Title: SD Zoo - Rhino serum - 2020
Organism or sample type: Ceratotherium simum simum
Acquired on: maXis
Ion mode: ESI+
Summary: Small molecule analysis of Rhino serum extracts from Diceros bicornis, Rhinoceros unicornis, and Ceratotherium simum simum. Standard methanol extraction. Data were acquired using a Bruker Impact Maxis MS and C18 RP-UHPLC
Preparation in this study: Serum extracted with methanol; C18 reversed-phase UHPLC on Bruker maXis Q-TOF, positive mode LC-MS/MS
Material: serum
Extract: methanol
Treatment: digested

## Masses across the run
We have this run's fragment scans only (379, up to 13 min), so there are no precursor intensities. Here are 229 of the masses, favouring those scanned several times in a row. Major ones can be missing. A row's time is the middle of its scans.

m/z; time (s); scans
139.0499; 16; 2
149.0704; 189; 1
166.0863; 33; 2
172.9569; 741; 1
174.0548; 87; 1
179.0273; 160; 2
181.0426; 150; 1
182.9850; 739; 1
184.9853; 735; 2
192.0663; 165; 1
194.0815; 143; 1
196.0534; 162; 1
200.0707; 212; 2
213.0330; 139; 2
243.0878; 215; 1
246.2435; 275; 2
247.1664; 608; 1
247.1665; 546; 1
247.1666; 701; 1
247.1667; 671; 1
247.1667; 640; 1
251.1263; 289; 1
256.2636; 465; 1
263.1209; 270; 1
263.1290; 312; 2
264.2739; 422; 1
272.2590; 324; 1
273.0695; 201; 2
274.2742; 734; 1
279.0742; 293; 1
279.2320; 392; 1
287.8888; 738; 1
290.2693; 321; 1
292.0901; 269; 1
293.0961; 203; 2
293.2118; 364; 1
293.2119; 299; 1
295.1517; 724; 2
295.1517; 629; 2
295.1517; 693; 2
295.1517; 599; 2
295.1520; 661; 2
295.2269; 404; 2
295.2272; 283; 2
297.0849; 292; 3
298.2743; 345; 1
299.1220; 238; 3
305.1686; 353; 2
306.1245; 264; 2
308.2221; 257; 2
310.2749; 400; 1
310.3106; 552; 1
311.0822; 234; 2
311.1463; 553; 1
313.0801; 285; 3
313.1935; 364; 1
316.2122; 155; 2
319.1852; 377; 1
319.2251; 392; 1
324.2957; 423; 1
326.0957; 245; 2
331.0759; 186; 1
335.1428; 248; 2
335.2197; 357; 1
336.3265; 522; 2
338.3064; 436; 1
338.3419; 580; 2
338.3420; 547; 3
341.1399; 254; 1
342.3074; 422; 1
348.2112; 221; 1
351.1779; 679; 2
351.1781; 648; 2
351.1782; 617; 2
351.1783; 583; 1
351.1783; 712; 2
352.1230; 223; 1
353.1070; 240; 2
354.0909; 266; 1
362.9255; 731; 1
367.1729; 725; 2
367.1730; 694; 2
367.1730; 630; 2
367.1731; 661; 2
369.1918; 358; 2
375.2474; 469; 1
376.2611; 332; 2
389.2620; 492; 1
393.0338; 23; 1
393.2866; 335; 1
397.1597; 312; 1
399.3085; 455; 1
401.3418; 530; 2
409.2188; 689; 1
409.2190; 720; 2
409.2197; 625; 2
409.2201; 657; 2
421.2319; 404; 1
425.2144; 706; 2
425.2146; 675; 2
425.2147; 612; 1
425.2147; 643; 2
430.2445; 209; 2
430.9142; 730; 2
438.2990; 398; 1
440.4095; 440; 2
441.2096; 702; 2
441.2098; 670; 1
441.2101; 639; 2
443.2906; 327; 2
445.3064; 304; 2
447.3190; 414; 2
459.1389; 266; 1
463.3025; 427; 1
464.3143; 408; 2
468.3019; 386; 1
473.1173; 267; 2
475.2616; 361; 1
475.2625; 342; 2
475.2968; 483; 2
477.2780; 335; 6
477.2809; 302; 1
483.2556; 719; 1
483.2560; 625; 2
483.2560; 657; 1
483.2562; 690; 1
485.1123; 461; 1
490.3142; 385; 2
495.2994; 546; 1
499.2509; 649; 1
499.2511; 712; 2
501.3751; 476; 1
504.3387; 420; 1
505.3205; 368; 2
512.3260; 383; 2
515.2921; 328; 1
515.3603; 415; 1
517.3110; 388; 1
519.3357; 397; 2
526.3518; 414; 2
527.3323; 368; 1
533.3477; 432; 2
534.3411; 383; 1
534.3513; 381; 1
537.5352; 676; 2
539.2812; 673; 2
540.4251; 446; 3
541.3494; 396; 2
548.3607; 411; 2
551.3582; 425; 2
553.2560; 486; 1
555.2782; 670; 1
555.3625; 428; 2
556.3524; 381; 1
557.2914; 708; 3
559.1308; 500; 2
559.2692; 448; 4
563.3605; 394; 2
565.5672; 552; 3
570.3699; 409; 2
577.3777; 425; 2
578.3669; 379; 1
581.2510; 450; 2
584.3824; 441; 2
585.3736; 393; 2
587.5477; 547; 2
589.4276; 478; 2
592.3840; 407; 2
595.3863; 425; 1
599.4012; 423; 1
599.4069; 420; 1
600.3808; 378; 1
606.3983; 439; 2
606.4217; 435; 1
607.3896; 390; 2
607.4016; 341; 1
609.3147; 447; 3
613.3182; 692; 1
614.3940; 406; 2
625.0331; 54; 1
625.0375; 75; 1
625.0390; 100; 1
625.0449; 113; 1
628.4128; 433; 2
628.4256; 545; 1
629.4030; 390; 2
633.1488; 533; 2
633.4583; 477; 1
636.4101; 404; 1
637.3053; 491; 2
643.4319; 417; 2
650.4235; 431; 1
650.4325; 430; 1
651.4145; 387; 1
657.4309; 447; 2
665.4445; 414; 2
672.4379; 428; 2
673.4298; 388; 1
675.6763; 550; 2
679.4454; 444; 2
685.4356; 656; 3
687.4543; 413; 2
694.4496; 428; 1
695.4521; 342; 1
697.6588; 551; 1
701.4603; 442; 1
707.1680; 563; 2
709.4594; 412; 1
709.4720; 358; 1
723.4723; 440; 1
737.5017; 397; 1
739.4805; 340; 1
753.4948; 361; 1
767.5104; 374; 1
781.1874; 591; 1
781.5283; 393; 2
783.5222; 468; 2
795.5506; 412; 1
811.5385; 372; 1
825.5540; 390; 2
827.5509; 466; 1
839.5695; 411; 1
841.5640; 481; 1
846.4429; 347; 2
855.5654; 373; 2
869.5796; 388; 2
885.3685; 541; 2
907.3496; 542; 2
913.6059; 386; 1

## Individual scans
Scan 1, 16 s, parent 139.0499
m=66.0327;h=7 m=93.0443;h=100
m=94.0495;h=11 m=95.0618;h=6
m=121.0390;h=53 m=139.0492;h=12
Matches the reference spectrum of Urocanic acid. Formula C6H6N2O2, ion [M+H]+, structure O=C(O)C=Cc1c[nH]cn1. No standard was run, so an isomer is possible. (Organoheterocyclic compounds > Azoles).
Fragment ions: 139.0492 = precursor; 121.0390 = C6H5N2O+; 93.0443 = C5H5N2+; 66.0327 = C4H4N+

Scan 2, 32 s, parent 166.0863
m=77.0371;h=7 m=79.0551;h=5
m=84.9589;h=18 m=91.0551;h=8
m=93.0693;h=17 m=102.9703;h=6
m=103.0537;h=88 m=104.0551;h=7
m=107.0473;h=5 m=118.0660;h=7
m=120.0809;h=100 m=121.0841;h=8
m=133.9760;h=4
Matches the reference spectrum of Phenylalanine. Formula C9H11NO2, ion [M+H]+, structure NC(Cc1ccccc1)C(=O)O. Belongs to Organic acids and derivatives > Carboxylic acids and derivatives.
Fragment ions: 120.0809 = C8H10N+ phenylalanine immonium; 103.0537 = C8H7+; 93.0693 = C7H9+ (piece *Cc1ccccc1)

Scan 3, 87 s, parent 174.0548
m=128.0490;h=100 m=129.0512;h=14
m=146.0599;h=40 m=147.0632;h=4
[M+H]+ of C10H7NO2; best candidate, uncertain: 2-quinolinecarboxylic acid, O=C(O)c1ccc2ccccc2n1.
Fragment ions: 146.0599 = C9H8NO+; 128.0490 = C9H6N+
Possible structures for C10H7NO2 [M+H]+ (probability): 2-quinolinecarboxylic acid, O=C(O)c1ccc2ccccc2n1 0.64; not listed 0.36

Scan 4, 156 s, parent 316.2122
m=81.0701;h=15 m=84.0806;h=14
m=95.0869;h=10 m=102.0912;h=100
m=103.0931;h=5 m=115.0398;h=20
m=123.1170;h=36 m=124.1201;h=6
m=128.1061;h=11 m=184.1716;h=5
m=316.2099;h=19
Ion C16H30NO5+, likely [M+H]+ of C16H29NO5; structure open. Class: Fatty Acyls.
Fragment ions: 316.2099 = precursor; 128.1061 = C7H14NO+; 123.1170 = C9H15+; 102.0912 = C5H12NO+; 84.0806 = C5H10N+; 81.0701 = C6H9+
Possible structures for C16H29NO5 [M+H]+ (probability): COC(=O)CCC(=O)OCCN1C(C)(C)CC(O)CC1(C)C 0.11; CC1(C)CC(OC(=O)CCCC(=O)O)CC(C)(C)N1CCO (in silico) 0.03; COC(=O)CCC(=O)OC1CC(C)(C)N(CCO)C(C)(C)C1 (in silico) 0.03; not listed 0.83

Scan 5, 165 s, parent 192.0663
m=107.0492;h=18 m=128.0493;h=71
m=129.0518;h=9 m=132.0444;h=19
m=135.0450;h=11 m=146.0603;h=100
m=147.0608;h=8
Likely (2-oxo-2,3-dihydro-1H-indol-3-yl)acetic acid, O=C(O)CC1C(O)=Nc2ccccc21 (C10H9NO3, [M+H]+). Class: Indoles and derivatives.
Fragment ions: 146.0603 = C9H8NO+; 132.0444 = C8H6NO+ (piece *C1C(O)=Nc2ccccc21); 128.0493 = C9H6N+; 107.0492 = C7H7O+
Possible structures for C10H9NO3 [M+H]+ (probability): (2-oxo-2,3-dihydro-1H-indol-3-yl)acetic acid, O=C(O)CC1C(O)=Nc2ccccc21 0.86; not listed 0.14

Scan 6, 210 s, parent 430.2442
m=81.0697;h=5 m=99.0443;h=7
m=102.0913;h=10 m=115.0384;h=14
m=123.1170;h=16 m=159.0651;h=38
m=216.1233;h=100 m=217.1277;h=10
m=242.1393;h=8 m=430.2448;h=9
Likely COC(=O)CCC(=O)OCCN1C(C)(C)CC(OC(=O)CCC(=O)OC)CC1(C)C (C21H35NO8, [M+H]+). Class: Carboxylic acids and derivatives.
Fragment ions: 430.2448 = precursor; 216.1233 = C10H18NO4+; 159.0651 = C7H11O4+ (piece *CCOC(=O)CCC(=O)OC); 123.1170 = C9H15+; 115.0384 = C5H7O3+ (piece *C(=O)CCC(=O)OC); 102.0913 = C5H12NO+; 99.0443 = C5H7O2+; 81.0697 = C6H9+
Possible structures for C21H35NO8 [M+H]+ (probability): COC(=O)CCC(=O)OCCN1C(C)(C)CC(OC(=O)CCC(=O)OC)CC1(C)C 0.78; not listed 0.22

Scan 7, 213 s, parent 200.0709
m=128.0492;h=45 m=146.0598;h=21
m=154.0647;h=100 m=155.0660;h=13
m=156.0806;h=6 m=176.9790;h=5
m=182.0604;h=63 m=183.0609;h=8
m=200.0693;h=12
Likely 3-quinolin-2-ylprop-2-enoic acid, O=C(O)C=Cc1ccc2ccccc2n1 (C12H9NO2, [M+H]+).
Fragment ions: 200.0693 = precursor; 182.0604 = C12H8NO+; 156.0806 = C11H10N+; 154.0647 = C11H8N+; 146.0598 = C9H8NO+; 128.0492 = C9H6N+ (piece *c1ccc2ccccc2n1)
Possible structures for C12H9NO2 [M+H]+ (probability): 3-quinolin-2-ylprop-2-enoic acid, O=C(O)C=Cc1ccc2ccccc2n1 0.74; not listed 0.26

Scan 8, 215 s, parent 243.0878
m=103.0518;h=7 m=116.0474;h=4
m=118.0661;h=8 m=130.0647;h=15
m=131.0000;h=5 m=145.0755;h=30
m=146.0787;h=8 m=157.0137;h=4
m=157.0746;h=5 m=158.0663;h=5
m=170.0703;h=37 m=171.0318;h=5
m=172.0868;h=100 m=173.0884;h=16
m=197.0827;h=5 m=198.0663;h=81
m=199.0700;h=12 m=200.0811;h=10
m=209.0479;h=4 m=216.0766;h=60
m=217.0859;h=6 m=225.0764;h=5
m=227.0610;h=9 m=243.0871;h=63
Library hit: lumichrome; C12H10N4O2; [M+H]+; c1(=O)[nH]c(=O)c2nc3cc(C)c(C)cc3nc2[nH]1. A positional isomer or stereoisomer could give the same spectrum. Belongs to Organoheterocyclic compounds > Pteridines and derivatives.
Fragment ions: 243.0871 = precursor; 216.0766 = C11H10N3O2+; 200.0811 = C11H10N3O+; 198.0663 = C11H8N3O+; 172.0868 = C10H10N3+; 170.0703 = C10H8N3+; 145.0755 = C9H9N2+; 130.0647 = C9H8N+

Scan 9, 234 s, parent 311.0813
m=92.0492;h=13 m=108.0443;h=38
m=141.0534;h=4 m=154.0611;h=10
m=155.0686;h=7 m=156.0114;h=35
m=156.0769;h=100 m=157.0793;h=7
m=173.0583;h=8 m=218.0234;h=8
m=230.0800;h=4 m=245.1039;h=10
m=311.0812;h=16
Likely Sulfadimethoxine, COc1cc(NS(=O)(=O)c2ccc(N)cc2)nc(OC)n1 (C12H14N4O4S, [M+H]+). Class: Benzene and substituted derivatives.
Fragment ions: 311.0812 = precursor; 218.0234 = C6H8N3O4S+ (piece *S(=O)(=O)Nc1cc(OC)nc(OC)n1); 156.0769 = C6H10N3O2+ (piece *Nc1cc(OC)nc(OC)n1); 156.0114 = C6H6NO2S+ (piece *S(=O)(=O)c1ccc(N)cc1); 154.0611 = C6H8N3O2+ (piece *Nc1cc(OC)nc(OC)n1); 141.0534 = C7H9O3+; 108.0443 = C6H6NO+; 92.0492 = C6H6N+ (piece *c1ccc(N)cc1)
Possible structures for C12H14N4O4S [M+H]+ (probability): Sulfadimethoxine, COc1cc(NS(=O)(=O)c2ccc(N)cc2)nc(OC)n1 0.79; sulphamoprine, COc1cc(OC)nc(NS(=O)(=O)c2ccc(N)cc2)n1 0.09; Sulfadoxine, COc1ncnc(NS(=O)(=O)c2ccc(N)cc2)c1OC 0.05; not listed 0.07

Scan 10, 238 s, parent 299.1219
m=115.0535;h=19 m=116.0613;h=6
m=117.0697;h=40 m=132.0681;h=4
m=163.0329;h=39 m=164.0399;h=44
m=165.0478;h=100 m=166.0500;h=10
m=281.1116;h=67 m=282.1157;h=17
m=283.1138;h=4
[M+H]+ of C17H18N2OS; best candidate, uncertain: Cc1ccc2nc(SCC(C)(O)c3ccccc3)[nH]c2c1. Class: Benzimidazoles.
Fragment ions: 165.0478 = C8H9N2S+; 164.0399 = C8H8N2S+•; 163.0329 = C8H7N2S+; 117.0697 = C9H9+; 115.0535 = C9H7+
Possible structures for C17H18N2OS [M+H]+ (probability): Cc1ccc2nc(SCC(C)(O)c3ccccc3)[nH]c2c1 0.64; not listed 0.36

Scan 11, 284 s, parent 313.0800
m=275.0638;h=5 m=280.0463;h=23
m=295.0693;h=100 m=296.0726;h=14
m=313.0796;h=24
Likely 5-Hydroxyflunixin, Cc1c(Nc2ncc(O)cc2C(=O)O)cccc1C(F)(F)F (C14H11F3N2O3, [M+H]+).

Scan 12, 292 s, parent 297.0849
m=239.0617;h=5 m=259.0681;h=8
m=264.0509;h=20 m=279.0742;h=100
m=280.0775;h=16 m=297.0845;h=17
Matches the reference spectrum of Flunixin. Formula C14H11F3N2O2, ion [M+H]+, structure Cc1c(Nc2ncccc2C(=O)O)cccc1C(F)(F)F. Belongs to Benzene and substituted derivatives.
Fragment ions: 297.0845 = precursor; 279.0742 = C14H10F3N2O+; 259.0681 = C11H10F3N2O2+; 239.0617 = C11H9F2N2O2+

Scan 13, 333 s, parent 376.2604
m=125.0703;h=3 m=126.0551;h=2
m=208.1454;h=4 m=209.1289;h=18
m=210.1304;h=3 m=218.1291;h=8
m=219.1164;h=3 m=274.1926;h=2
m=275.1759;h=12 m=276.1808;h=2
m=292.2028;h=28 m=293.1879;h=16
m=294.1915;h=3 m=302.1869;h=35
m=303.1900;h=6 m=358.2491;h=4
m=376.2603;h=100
Likely CC(C)(C)C(=O)Nc1cc(NC(=O)C(C)(C)C)cc(NC(=O)C(C)(C)C)c1 (C21H33N3O3, [M+H]+). Class: Benzene and substituted derivatives.
Fragment ions: 376.2603 = precursor; 358.2491 = C21H32N3O2+; 302.1869 = C19H26O3+•; 293.1879 = C19H23N3+•; 292.2028 = C18H28O3+•; 218.1291 = C12H16N3O+; 209.1289 = C11H17N2O2+; 208.1454 = C13H20O2+•; 126.0551 = C6H8NO2+; 125.0703 = C6H9N2O+
Possible structures for C21H33N3O3 [M+H]+ (probability): CC(C)(C)C(=O)Nc1cc(NC(=O)C(C)(C)C)cc(NC(=O)C(C)(C)C)c1 0.71; not listed 0.29

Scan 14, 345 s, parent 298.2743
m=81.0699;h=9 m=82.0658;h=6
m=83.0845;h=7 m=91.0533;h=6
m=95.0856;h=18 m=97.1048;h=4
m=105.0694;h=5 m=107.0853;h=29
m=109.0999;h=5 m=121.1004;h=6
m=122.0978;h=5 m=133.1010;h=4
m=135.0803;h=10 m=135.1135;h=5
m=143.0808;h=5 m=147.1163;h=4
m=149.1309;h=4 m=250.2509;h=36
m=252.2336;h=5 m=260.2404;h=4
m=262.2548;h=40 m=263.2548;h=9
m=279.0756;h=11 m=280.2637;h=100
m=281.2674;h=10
A weak lead: SPB 18:2;O2, C18H35NO2, [M+H]+. A better scan would help confirm this.
Fragment ions: 280.2637 = C18H34NO+; 147.1163 = C11H15+; 135.0803 = C9H11O+; 133.1010 = C10H13+; 121.1004 = C9H13+; 107.0853 = C8H11+; 105.0694 = C8H9+; 95.0856 = C7H11+; 91.0533 = C7H7+; 83.0845 = C6H11+; 82.0658 = C5H8N+; 81.0699 = C6H9+

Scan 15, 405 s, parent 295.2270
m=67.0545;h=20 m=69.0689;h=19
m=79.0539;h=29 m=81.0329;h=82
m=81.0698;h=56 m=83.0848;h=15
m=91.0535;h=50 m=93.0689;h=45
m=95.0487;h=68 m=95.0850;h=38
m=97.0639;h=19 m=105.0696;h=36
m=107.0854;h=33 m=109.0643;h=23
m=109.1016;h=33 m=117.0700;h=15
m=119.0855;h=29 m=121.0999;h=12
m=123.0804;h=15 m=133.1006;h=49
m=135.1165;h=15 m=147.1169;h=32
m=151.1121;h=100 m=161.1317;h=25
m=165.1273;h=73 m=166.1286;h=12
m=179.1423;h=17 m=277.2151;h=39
A weak lead: FA 18:3;O, C18H30O3, [M+H]+.
Fragment ions: 277.2151 = C18H29O2+; 179.1423 = C12H19O+; 165.1273 = C11H17O+; 161.1317 = C12H17+; 151.1121 = C10H15O+; 147.1169 = C11H15+; 135.1165 = C10H15+; 133.1006 = C10H13+; 123.0804 = C8H11O+; 119.0855 = C9H11+; 117.0700 = C9H9+; 109.1016 = C8H13+; 109.0643 = C7H9O+; 107.0854 = C8H11+; 105.0696 = C8H9+; 97.0639 = C6H9O+; 95.0850 = C7H11+; 95.0487 = C6H7O+; 93.0689 = C7H9+; 91.0535 = C7H7+; 83.0848 = C6H11+; 81.0698 = C6H9+; 81.0329 = C5H5O+; 79.0539 = C6H7+; 69.0689 = C5H9+; 67.0545 = C5H7+

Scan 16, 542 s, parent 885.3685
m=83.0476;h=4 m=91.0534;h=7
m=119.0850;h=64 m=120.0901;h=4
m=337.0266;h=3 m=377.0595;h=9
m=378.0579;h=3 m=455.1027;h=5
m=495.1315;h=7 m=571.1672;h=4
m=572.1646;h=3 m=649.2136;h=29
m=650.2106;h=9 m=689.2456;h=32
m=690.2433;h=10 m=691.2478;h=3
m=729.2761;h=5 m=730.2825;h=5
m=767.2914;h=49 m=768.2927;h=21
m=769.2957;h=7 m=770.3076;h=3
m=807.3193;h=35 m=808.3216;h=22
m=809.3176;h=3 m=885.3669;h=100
[M+H]+ of C53H58O8P2; best candidate, uncertain: CC(C)(c1ccccc1)c1ccc(OP2(=O)OCC3(CO2)COP(=O)(Oc2ccc(C(C)(C)c4ccccc4)cc2C(C)(C)c2ccccc2)OC3)c(C(C)(C)c2ccccc2)c1.
Fragment ions: 885.3669 = precursor; 807.3193 = C47H53O8P2+; 767.2914 = C51H44O5P+; 690.2433 = C45H40O3P2+•; 689.2456 = C45H38O5P+; 650.2106 = C42H36O3P2+•; 649.2136 = C42H34O5P+; 571.1672 = C36H28O5P+; 495.1315 = C23H29O8P2+; 455.1027 = C27H20O5P+; 119.0850 = C9H11+; 91.0534 = C7H7+
Possible structures for C53H58O8P2 [M+H]+ (probability): CC(C)(c1ccccc1)c1ccc(OP2(=O)OCC3(CO2)COP(=O)(Oc2ccc(C(C)(C)c4ccccc4)cc2C(C)(C)c2ccccc2)OC3)c(C(C)(C)c2ccccc2)c1 0.55; not listed 0.45

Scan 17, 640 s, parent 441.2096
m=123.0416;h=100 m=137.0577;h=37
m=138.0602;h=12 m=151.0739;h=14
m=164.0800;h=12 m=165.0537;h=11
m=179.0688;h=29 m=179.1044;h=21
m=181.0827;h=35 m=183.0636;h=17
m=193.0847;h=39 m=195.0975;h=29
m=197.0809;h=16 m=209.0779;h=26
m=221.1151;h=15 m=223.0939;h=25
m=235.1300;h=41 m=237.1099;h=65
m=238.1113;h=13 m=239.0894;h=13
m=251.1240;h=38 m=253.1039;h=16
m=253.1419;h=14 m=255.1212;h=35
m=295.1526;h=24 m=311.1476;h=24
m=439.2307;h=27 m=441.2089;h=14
Ion C20H34NaO9+, likely [M+Na]+ of C20H34O9; structure open. A better scan would help confirm this.
Fragment ions: 441.2089 = precursor; 311.1476 = C16H23O6+; 295.1526 = C16H23O5+; 255.1212 = C13H19O5+; 253.1419 = C14H21O4+; 253.1039 = C11H18NaO5+; 251.1240 = C12H20NaO4+; 237.1099 = C11H18NaO4+; 235.1300 = C12H20NaO3+; 223.0939 = C10H16NaO4+; 221.1151 = C11H18NaO3+; 209.0779 = C9H14NaO4+; 197.0809 = C10H13O4+; 193.0847 = C11H13O3+; 181.0827 = C8H14NaO3+; 179.1044 = C9H16NaO2+; 165.0537 = C9H9O3+; 137.0577 = C6H10NaO2+; 123.0416 = C5H8NaO2+

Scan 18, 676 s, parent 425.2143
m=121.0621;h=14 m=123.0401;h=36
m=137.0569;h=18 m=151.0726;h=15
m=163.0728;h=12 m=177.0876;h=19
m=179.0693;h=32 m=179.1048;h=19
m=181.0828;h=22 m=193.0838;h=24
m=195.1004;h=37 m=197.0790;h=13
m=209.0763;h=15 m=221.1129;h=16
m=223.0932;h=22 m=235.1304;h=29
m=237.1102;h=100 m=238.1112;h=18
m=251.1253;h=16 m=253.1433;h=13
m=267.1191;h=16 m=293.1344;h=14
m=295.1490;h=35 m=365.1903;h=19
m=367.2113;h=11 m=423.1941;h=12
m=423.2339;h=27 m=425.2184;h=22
Ion C20H34NaO8+, likely [M+Na]+ of C20H34O8; structure open.
Fragment ions: 425.2184 = precursor; 367.2113 = C20H31O6+; 293.1344 = C14H22NaO5+; 267.1191 = C12H20NaO5+; 253.1433 = C14H21O4+; 251.1253 = C12H20NaO4+; 237.1102 = C11H18NaO4+; 235.1304 = C12H20NaO3+; 223.0932 = C10H16NaO4+; 195.1004 = C11H15O3+; 193.0838 = C9H14NaO3+; 181.0828 = C8H14NaO3+; 179.0693 = C10H11O3+; 177.0876 = C9H14NaO2+; 163.0728 = C8H12NaO2+; 151.0726 = C7H12NaO2+; 137.0569 = C6H10NaO2+; 121.0621 = C6H10NaO+

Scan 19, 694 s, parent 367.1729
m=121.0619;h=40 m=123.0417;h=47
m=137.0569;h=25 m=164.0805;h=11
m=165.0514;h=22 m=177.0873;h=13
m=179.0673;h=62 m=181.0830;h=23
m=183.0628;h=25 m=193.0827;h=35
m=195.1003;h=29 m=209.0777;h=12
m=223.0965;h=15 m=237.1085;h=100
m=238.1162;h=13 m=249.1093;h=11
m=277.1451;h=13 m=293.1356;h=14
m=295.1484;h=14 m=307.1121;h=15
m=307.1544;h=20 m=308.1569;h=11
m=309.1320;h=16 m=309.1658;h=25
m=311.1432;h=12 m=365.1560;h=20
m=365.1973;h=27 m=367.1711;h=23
Ion C17H28NaO7+, likely [M+Na]+ of C17H28O7; structure open. A better scan would help confirm this.
Fragment ions: 367.1711 = precursor; 309.1658 = C15H26NaO5+; 307.1544 = C17H23O5+; 293.1356 = C14H22NaO5+; 249.1093 = C12H18NaO4+; 237.1085 = C11H18NaO4+; 223.0965 = C12H15O4+; 209.0777 = C9H14NaO4+; 195.1003 = C11H15O3+; 193.0827 = C9H14NaO3+; 183.0628 = C7H12NaO4+; 181.0830 = C8H14NaO3+; 179.0673 = C8H12NaO3+; 177.0873 = C9H14NaO2+; 165.0514 = C7H10NaO3+; 137.0569 = C6H10NaO2+; 123.0417 = C5H8NaO2+; 121.0619 = C6H10NaO+

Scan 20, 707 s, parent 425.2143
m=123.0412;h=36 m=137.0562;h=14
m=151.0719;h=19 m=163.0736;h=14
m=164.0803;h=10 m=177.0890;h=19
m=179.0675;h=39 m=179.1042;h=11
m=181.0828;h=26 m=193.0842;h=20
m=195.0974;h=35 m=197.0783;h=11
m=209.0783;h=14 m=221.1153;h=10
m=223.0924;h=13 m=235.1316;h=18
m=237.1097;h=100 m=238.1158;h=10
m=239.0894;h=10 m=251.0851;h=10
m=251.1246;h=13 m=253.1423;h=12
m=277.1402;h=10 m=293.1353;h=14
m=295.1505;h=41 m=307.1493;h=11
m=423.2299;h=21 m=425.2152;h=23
Ion C20H34NaO8+, likely [M+Na]+ of C20H34O8; structure open.
Fragment ions: 425.2152 = precursor; 295.1505 = C14H24NaO5+; 293.1353 = C14H22NaO5+; 277.1402 = C14H22NaO4+; 253.1423 = C14H21O4+; 251.1246 = C12H20NaO4+; 237.1097 = C11H18NaO4+; 235.1316 = C14H19O3+; 221.1153 = C11H18NaO3+; 209.0783 = C9H14NaO4+; 197.0783 = C8H14NaO4+; 181.0828 = C8H14NaO3+; 179.1042 = C9H16NaO2+; 179.0675 = C8H12NaO3+; 177.0890 = C9H14NaO2+; 151.0719 = C7H12NaO2+; 137.0562 = C6H10NaO2+; 123.0412 = C5H8NaO2+

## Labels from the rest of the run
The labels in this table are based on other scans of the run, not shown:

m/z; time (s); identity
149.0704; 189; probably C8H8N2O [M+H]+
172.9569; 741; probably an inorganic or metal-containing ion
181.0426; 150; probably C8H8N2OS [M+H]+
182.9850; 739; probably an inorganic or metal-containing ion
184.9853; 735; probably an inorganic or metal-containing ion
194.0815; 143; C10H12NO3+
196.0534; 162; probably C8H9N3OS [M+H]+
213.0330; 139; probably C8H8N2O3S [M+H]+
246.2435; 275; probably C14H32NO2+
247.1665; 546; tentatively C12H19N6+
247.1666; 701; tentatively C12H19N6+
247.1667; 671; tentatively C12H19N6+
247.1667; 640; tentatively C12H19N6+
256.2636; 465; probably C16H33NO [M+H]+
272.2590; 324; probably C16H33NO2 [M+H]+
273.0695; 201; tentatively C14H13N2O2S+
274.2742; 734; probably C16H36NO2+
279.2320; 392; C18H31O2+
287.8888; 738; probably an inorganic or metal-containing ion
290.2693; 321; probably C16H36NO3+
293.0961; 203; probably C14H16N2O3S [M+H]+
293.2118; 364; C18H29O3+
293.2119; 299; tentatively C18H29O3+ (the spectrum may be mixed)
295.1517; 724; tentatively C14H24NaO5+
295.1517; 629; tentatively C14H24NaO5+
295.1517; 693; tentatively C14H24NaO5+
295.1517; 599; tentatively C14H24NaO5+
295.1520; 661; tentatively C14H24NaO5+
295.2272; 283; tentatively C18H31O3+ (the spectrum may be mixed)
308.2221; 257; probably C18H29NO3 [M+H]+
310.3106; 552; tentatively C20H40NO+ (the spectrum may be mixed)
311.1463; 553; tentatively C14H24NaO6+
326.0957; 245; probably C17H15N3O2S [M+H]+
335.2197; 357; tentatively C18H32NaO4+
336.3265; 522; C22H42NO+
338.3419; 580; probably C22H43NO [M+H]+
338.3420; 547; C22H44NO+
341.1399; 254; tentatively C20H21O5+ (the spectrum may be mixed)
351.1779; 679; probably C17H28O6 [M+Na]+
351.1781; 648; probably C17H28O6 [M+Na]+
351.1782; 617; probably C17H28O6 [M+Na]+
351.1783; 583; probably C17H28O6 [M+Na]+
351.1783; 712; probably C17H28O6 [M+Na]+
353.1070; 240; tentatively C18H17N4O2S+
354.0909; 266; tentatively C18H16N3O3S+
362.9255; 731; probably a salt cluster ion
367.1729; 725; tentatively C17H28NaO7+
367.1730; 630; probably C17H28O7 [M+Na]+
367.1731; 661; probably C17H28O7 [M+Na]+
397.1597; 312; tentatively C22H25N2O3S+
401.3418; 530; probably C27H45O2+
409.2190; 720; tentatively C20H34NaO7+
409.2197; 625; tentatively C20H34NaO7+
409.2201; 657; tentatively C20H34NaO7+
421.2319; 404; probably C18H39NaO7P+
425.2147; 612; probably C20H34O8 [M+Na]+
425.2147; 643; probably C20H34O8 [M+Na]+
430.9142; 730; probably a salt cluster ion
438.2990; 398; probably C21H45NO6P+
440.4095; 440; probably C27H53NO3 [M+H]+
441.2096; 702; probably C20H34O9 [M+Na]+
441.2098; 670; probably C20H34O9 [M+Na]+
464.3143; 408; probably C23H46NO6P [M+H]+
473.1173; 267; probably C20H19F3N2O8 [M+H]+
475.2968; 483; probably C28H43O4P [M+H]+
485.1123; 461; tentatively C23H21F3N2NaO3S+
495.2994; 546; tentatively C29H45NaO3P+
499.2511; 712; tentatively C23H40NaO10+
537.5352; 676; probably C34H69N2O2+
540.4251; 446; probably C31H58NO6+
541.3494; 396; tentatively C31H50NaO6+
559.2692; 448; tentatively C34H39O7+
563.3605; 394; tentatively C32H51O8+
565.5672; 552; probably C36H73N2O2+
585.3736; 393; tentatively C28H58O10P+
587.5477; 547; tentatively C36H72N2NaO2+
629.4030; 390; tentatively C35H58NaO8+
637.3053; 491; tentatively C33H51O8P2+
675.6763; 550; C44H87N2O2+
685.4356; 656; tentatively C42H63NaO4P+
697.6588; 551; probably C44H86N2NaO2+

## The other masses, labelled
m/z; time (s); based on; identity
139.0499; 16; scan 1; putatively Urocanic acid, C6H6N2O2 [M+H]+
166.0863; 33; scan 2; putatively Phenylalanine, C9H11NO2 [M+H]+
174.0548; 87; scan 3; tentatively 2-quinolinecarboxylic acid, C10H7NO2 [M+H]+
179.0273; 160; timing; probably [M+H-NH3]+ of the molecule that gives 196.0534 (C8H9N3OS)
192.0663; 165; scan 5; likely (2-oxo-2,3-dihydro-1H-indol-3-yl)acetic acid, C10H9NO3 [M+H]+
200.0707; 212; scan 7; likely 3-quinolin-2-ylprop-2-enoic acid, C12H9NO2 [M+H]+
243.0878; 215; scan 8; putatively lumichrome, C12H10N4O2 [M+H]+
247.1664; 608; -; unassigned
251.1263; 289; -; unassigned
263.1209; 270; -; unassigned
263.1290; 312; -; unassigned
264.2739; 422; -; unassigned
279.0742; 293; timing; probably [M+H-H2O]+ of the molecule that gives 297.0849 (putatively Flunixin)
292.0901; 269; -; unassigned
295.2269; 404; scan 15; tentatively FA 18:3;O, C18H30O3 [M+H]+
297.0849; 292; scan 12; putatively Flunixin, C14H11F3N2O2 [M+H]+
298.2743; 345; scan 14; tentatively SPB 18:2;O2, C18H35NO2 [M+H]+
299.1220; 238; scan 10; tentatively Cc1ccc2nc(SCC(C)(O)c3ccccc3)[nH]c2c1, C17H18N2OS [M+H]+
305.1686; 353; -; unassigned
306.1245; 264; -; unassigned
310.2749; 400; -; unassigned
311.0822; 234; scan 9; likely Sulfadimethoxine, C12H14N4O4S [M+H]+, often an added standard
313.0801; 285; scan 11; likely 5-Hydroxyflunixin, C14H11F3N2O3 [M+H]+
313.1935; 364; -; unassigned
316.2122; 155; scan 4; probably C16H29NO5 [M+H]+
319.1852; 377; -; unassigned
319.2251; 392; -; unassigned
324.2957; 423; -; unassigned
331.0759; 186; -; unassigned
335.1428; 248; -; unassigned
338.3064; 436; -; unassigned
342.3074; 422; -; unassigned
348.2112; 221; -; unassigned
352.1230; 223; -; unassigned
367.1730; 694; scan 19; probably C17H28O7 [M+Na]+
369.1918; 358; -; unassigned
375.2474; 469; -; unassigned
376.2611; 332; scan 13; likely CC(C)(C)C(=O)Nc1cc(NC(=O)C(C)(C)C)cc(NC(=O)C(C)(C)C)c1, C21H33N3O3 [M+H]+, usually a lab contaminant
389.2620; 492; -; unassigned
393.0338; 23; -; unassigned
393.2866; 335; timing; probably [M+NH4]+ of the molecule that gives 376.2611 (C21H33N3O3), usually a lab contaminant
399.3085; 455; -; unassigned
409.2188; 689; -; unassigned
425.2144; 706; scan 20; probably C20H34O8 [M+Na]+
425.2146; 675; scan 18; probably C20H34O8 [M+Na]+
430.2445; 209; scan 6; likely COC(=O)CCC(=O)OCCN1C(C)(C)CC(OC(=O)CCC(=O)OC)CC1(C)C, C21H35NO8 [M+H]+, usually a lab contaminant
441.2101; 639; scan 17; probably C20H34O9 [M+Na]+
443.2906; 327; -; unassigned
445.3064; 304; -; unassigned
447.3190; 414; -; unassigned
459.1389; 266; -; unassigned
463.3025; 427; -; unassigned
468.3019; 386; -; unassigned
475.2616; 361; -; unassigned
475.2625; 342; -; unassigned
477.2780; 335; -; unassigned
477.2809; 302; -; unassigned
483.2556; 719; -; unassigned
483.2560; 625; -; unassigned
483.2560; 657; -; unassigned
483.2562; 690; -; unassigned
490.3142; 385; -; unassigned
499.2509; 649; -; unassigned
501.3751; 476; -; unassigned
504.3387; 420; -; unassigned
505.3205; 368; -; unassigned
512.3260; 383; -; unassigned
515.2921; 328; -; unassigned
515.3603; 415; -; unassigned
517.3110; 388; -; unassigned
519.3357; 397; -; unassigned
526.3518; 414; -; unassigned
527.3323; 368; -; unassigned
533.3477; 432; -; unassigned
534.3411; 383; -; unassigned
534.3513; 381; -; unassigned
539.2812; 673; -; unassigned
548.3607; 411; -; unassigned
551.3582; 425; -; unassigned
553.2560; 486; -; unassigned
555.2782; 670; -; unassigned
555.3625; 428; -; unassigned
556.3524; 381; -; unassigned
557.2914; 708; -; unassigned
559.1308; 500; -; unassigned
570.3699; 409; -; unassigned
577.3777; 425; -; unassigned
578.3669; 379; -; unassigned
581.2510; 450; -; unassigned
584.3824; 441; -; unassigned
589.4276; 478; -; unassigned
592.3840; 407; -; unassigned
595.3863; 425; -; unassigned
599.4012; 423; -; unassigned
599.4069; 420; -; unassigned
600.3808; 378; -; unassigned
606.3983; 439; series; probably an ethoxylated polymer, in a series with steps of C2H4O
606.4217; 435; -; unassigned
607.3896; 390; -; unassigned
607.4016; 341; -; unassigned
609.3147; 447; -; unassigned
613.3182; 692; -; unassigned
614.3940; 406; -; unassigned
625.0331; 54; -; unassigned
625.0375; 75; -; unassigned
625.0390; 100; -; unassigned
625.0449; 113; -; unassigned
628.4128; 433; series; probably an ethoxylated polymer, in a series with steps of C2H4O
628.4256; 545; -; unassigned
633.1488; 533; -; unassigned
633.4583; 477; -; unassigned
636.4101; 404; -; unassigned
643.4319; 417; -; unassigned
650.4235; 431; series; probably an ethoxylated polymer, in a series with steps of C2H4O
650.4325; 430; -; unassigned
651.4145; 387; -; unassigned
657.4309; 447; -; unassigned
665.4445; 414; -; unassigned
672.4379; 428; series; probably an ethoxylated polymer, in a series with steps of C2H4O
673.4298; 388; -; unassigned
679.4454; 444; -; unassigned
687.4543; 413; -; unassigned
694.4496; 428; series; probably an ethoxylated polymer, in a series with steps of C2H4O
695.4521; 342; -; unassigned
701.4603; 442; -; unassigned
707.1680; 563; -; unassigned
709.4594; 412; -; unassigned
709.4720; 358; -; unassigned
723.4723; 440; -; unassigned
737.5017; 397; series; probably an ethoxylated polymer, in a series with steps of C2H4O
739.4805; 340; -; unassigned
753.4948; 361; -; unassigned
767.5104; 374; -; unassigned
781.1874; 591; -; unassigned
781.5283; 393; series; probably an ethoxylated polymer, in a series with steps of C2H4O
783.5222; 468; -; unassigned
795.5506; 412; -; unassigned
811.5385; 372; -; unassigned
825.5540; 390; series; probably an ethoxylated polymer, in a series with steps of C2H4O
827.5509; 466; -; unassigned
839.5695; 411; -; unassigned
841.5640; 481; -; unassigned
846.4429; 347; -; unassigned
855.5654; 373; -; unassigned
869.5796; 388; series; probably an ethoxylated polymer, in a series with steps of C2H4O
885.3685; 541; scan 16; tentatively CC(C)(c1ccccc1)c1ccc(OP2(=O)OCC3(CO2)COP(=O)(Oc2ccc(C(C)(C)c4ccccc4)cc2C(C)(C)c2ccccc2)OC3)c(C(C)(C)c2ccccc2)c1, C53H58O8P2 [M+H]+, usually a lab contaminant
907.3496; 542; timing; probably [M+Na]+ of the molecule that gives 885.3685 (C53H58O8P2), usually a lab contaminant
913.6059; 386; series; probably an ethoxylated polymer, in a series with steps of C2H4O

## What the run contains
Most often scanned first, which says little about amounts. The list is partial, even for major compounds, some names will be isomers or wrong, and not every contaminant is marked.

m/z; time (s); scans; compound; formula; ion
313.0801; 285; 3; likely 5-Hydroxyflunixin; C14H11F3N2O3; [M+H]+
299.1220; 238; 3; tentatively Cc1ccc2nc(SCC(C)(O)c3ccccc3)[nH]c2c1; C17H18N2OS; [M+H]+
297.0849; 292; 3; putatively Flunixin; C14H11F3N2O2; [M+H]+
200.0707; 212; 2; likely 3-quinolin-2-ylprop-2-enoic acid; C12H9NO2; [M+H]+
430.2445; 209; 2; likely COC(=O)CCC(=O)OCCN1C(C)(C)CC(OC(=O)CCC(=O)OC)CC1(C)C, usually a lab contaminant; C21H35NO8; [M+H]+
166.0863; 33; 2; putatively Phenylalanine; C9H11NO2; [M+H]+
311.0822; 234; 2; likely Sulfadimethoxine, often an added standard; C12H14N4O4S; [M+H]+
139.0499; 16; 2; putatively Urocanic acid; C6H6N2O2; [M+H]+
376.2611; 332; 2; likely CC(C)(C)C(=O)Nc1cc(NC(=O)C(C)(C)C)cc(NC(=O)C(C)(C)C)c1, usually a lab contaminant; C21H33N3O3; [M+H]+
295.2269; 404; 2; tentatively FA 18:3;O; C18H30O3; [M+H]+
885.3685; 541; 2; tentatively CC(C)(c1ccccc1)c1ccc(OP2(=O)OCC3(CO2)COP(=O)(Oc2ccc(C(C)(C)c4ccccc4)cc2C(C)(C)c2ccccc2)OC3)c(C(C)(C)c2ccccc2)c1, usually a lab contaminant; C53H58O8P2; [M+H]+
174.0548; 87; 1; tentatively 2-quinolinecarboxylic acid; C10H7NO2; [M+H]+
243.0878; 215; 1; putatively lumichrome; C12H10N4O2; [M+H]+
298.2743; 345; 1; tentatively SPB 18:2;O2; C18H35NO2; [M+H]+
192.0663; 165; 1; likely (2-oxo-2,3-dihydro-1H-indol-3-yl)acetic acid; C10H9NO3; [M+H]+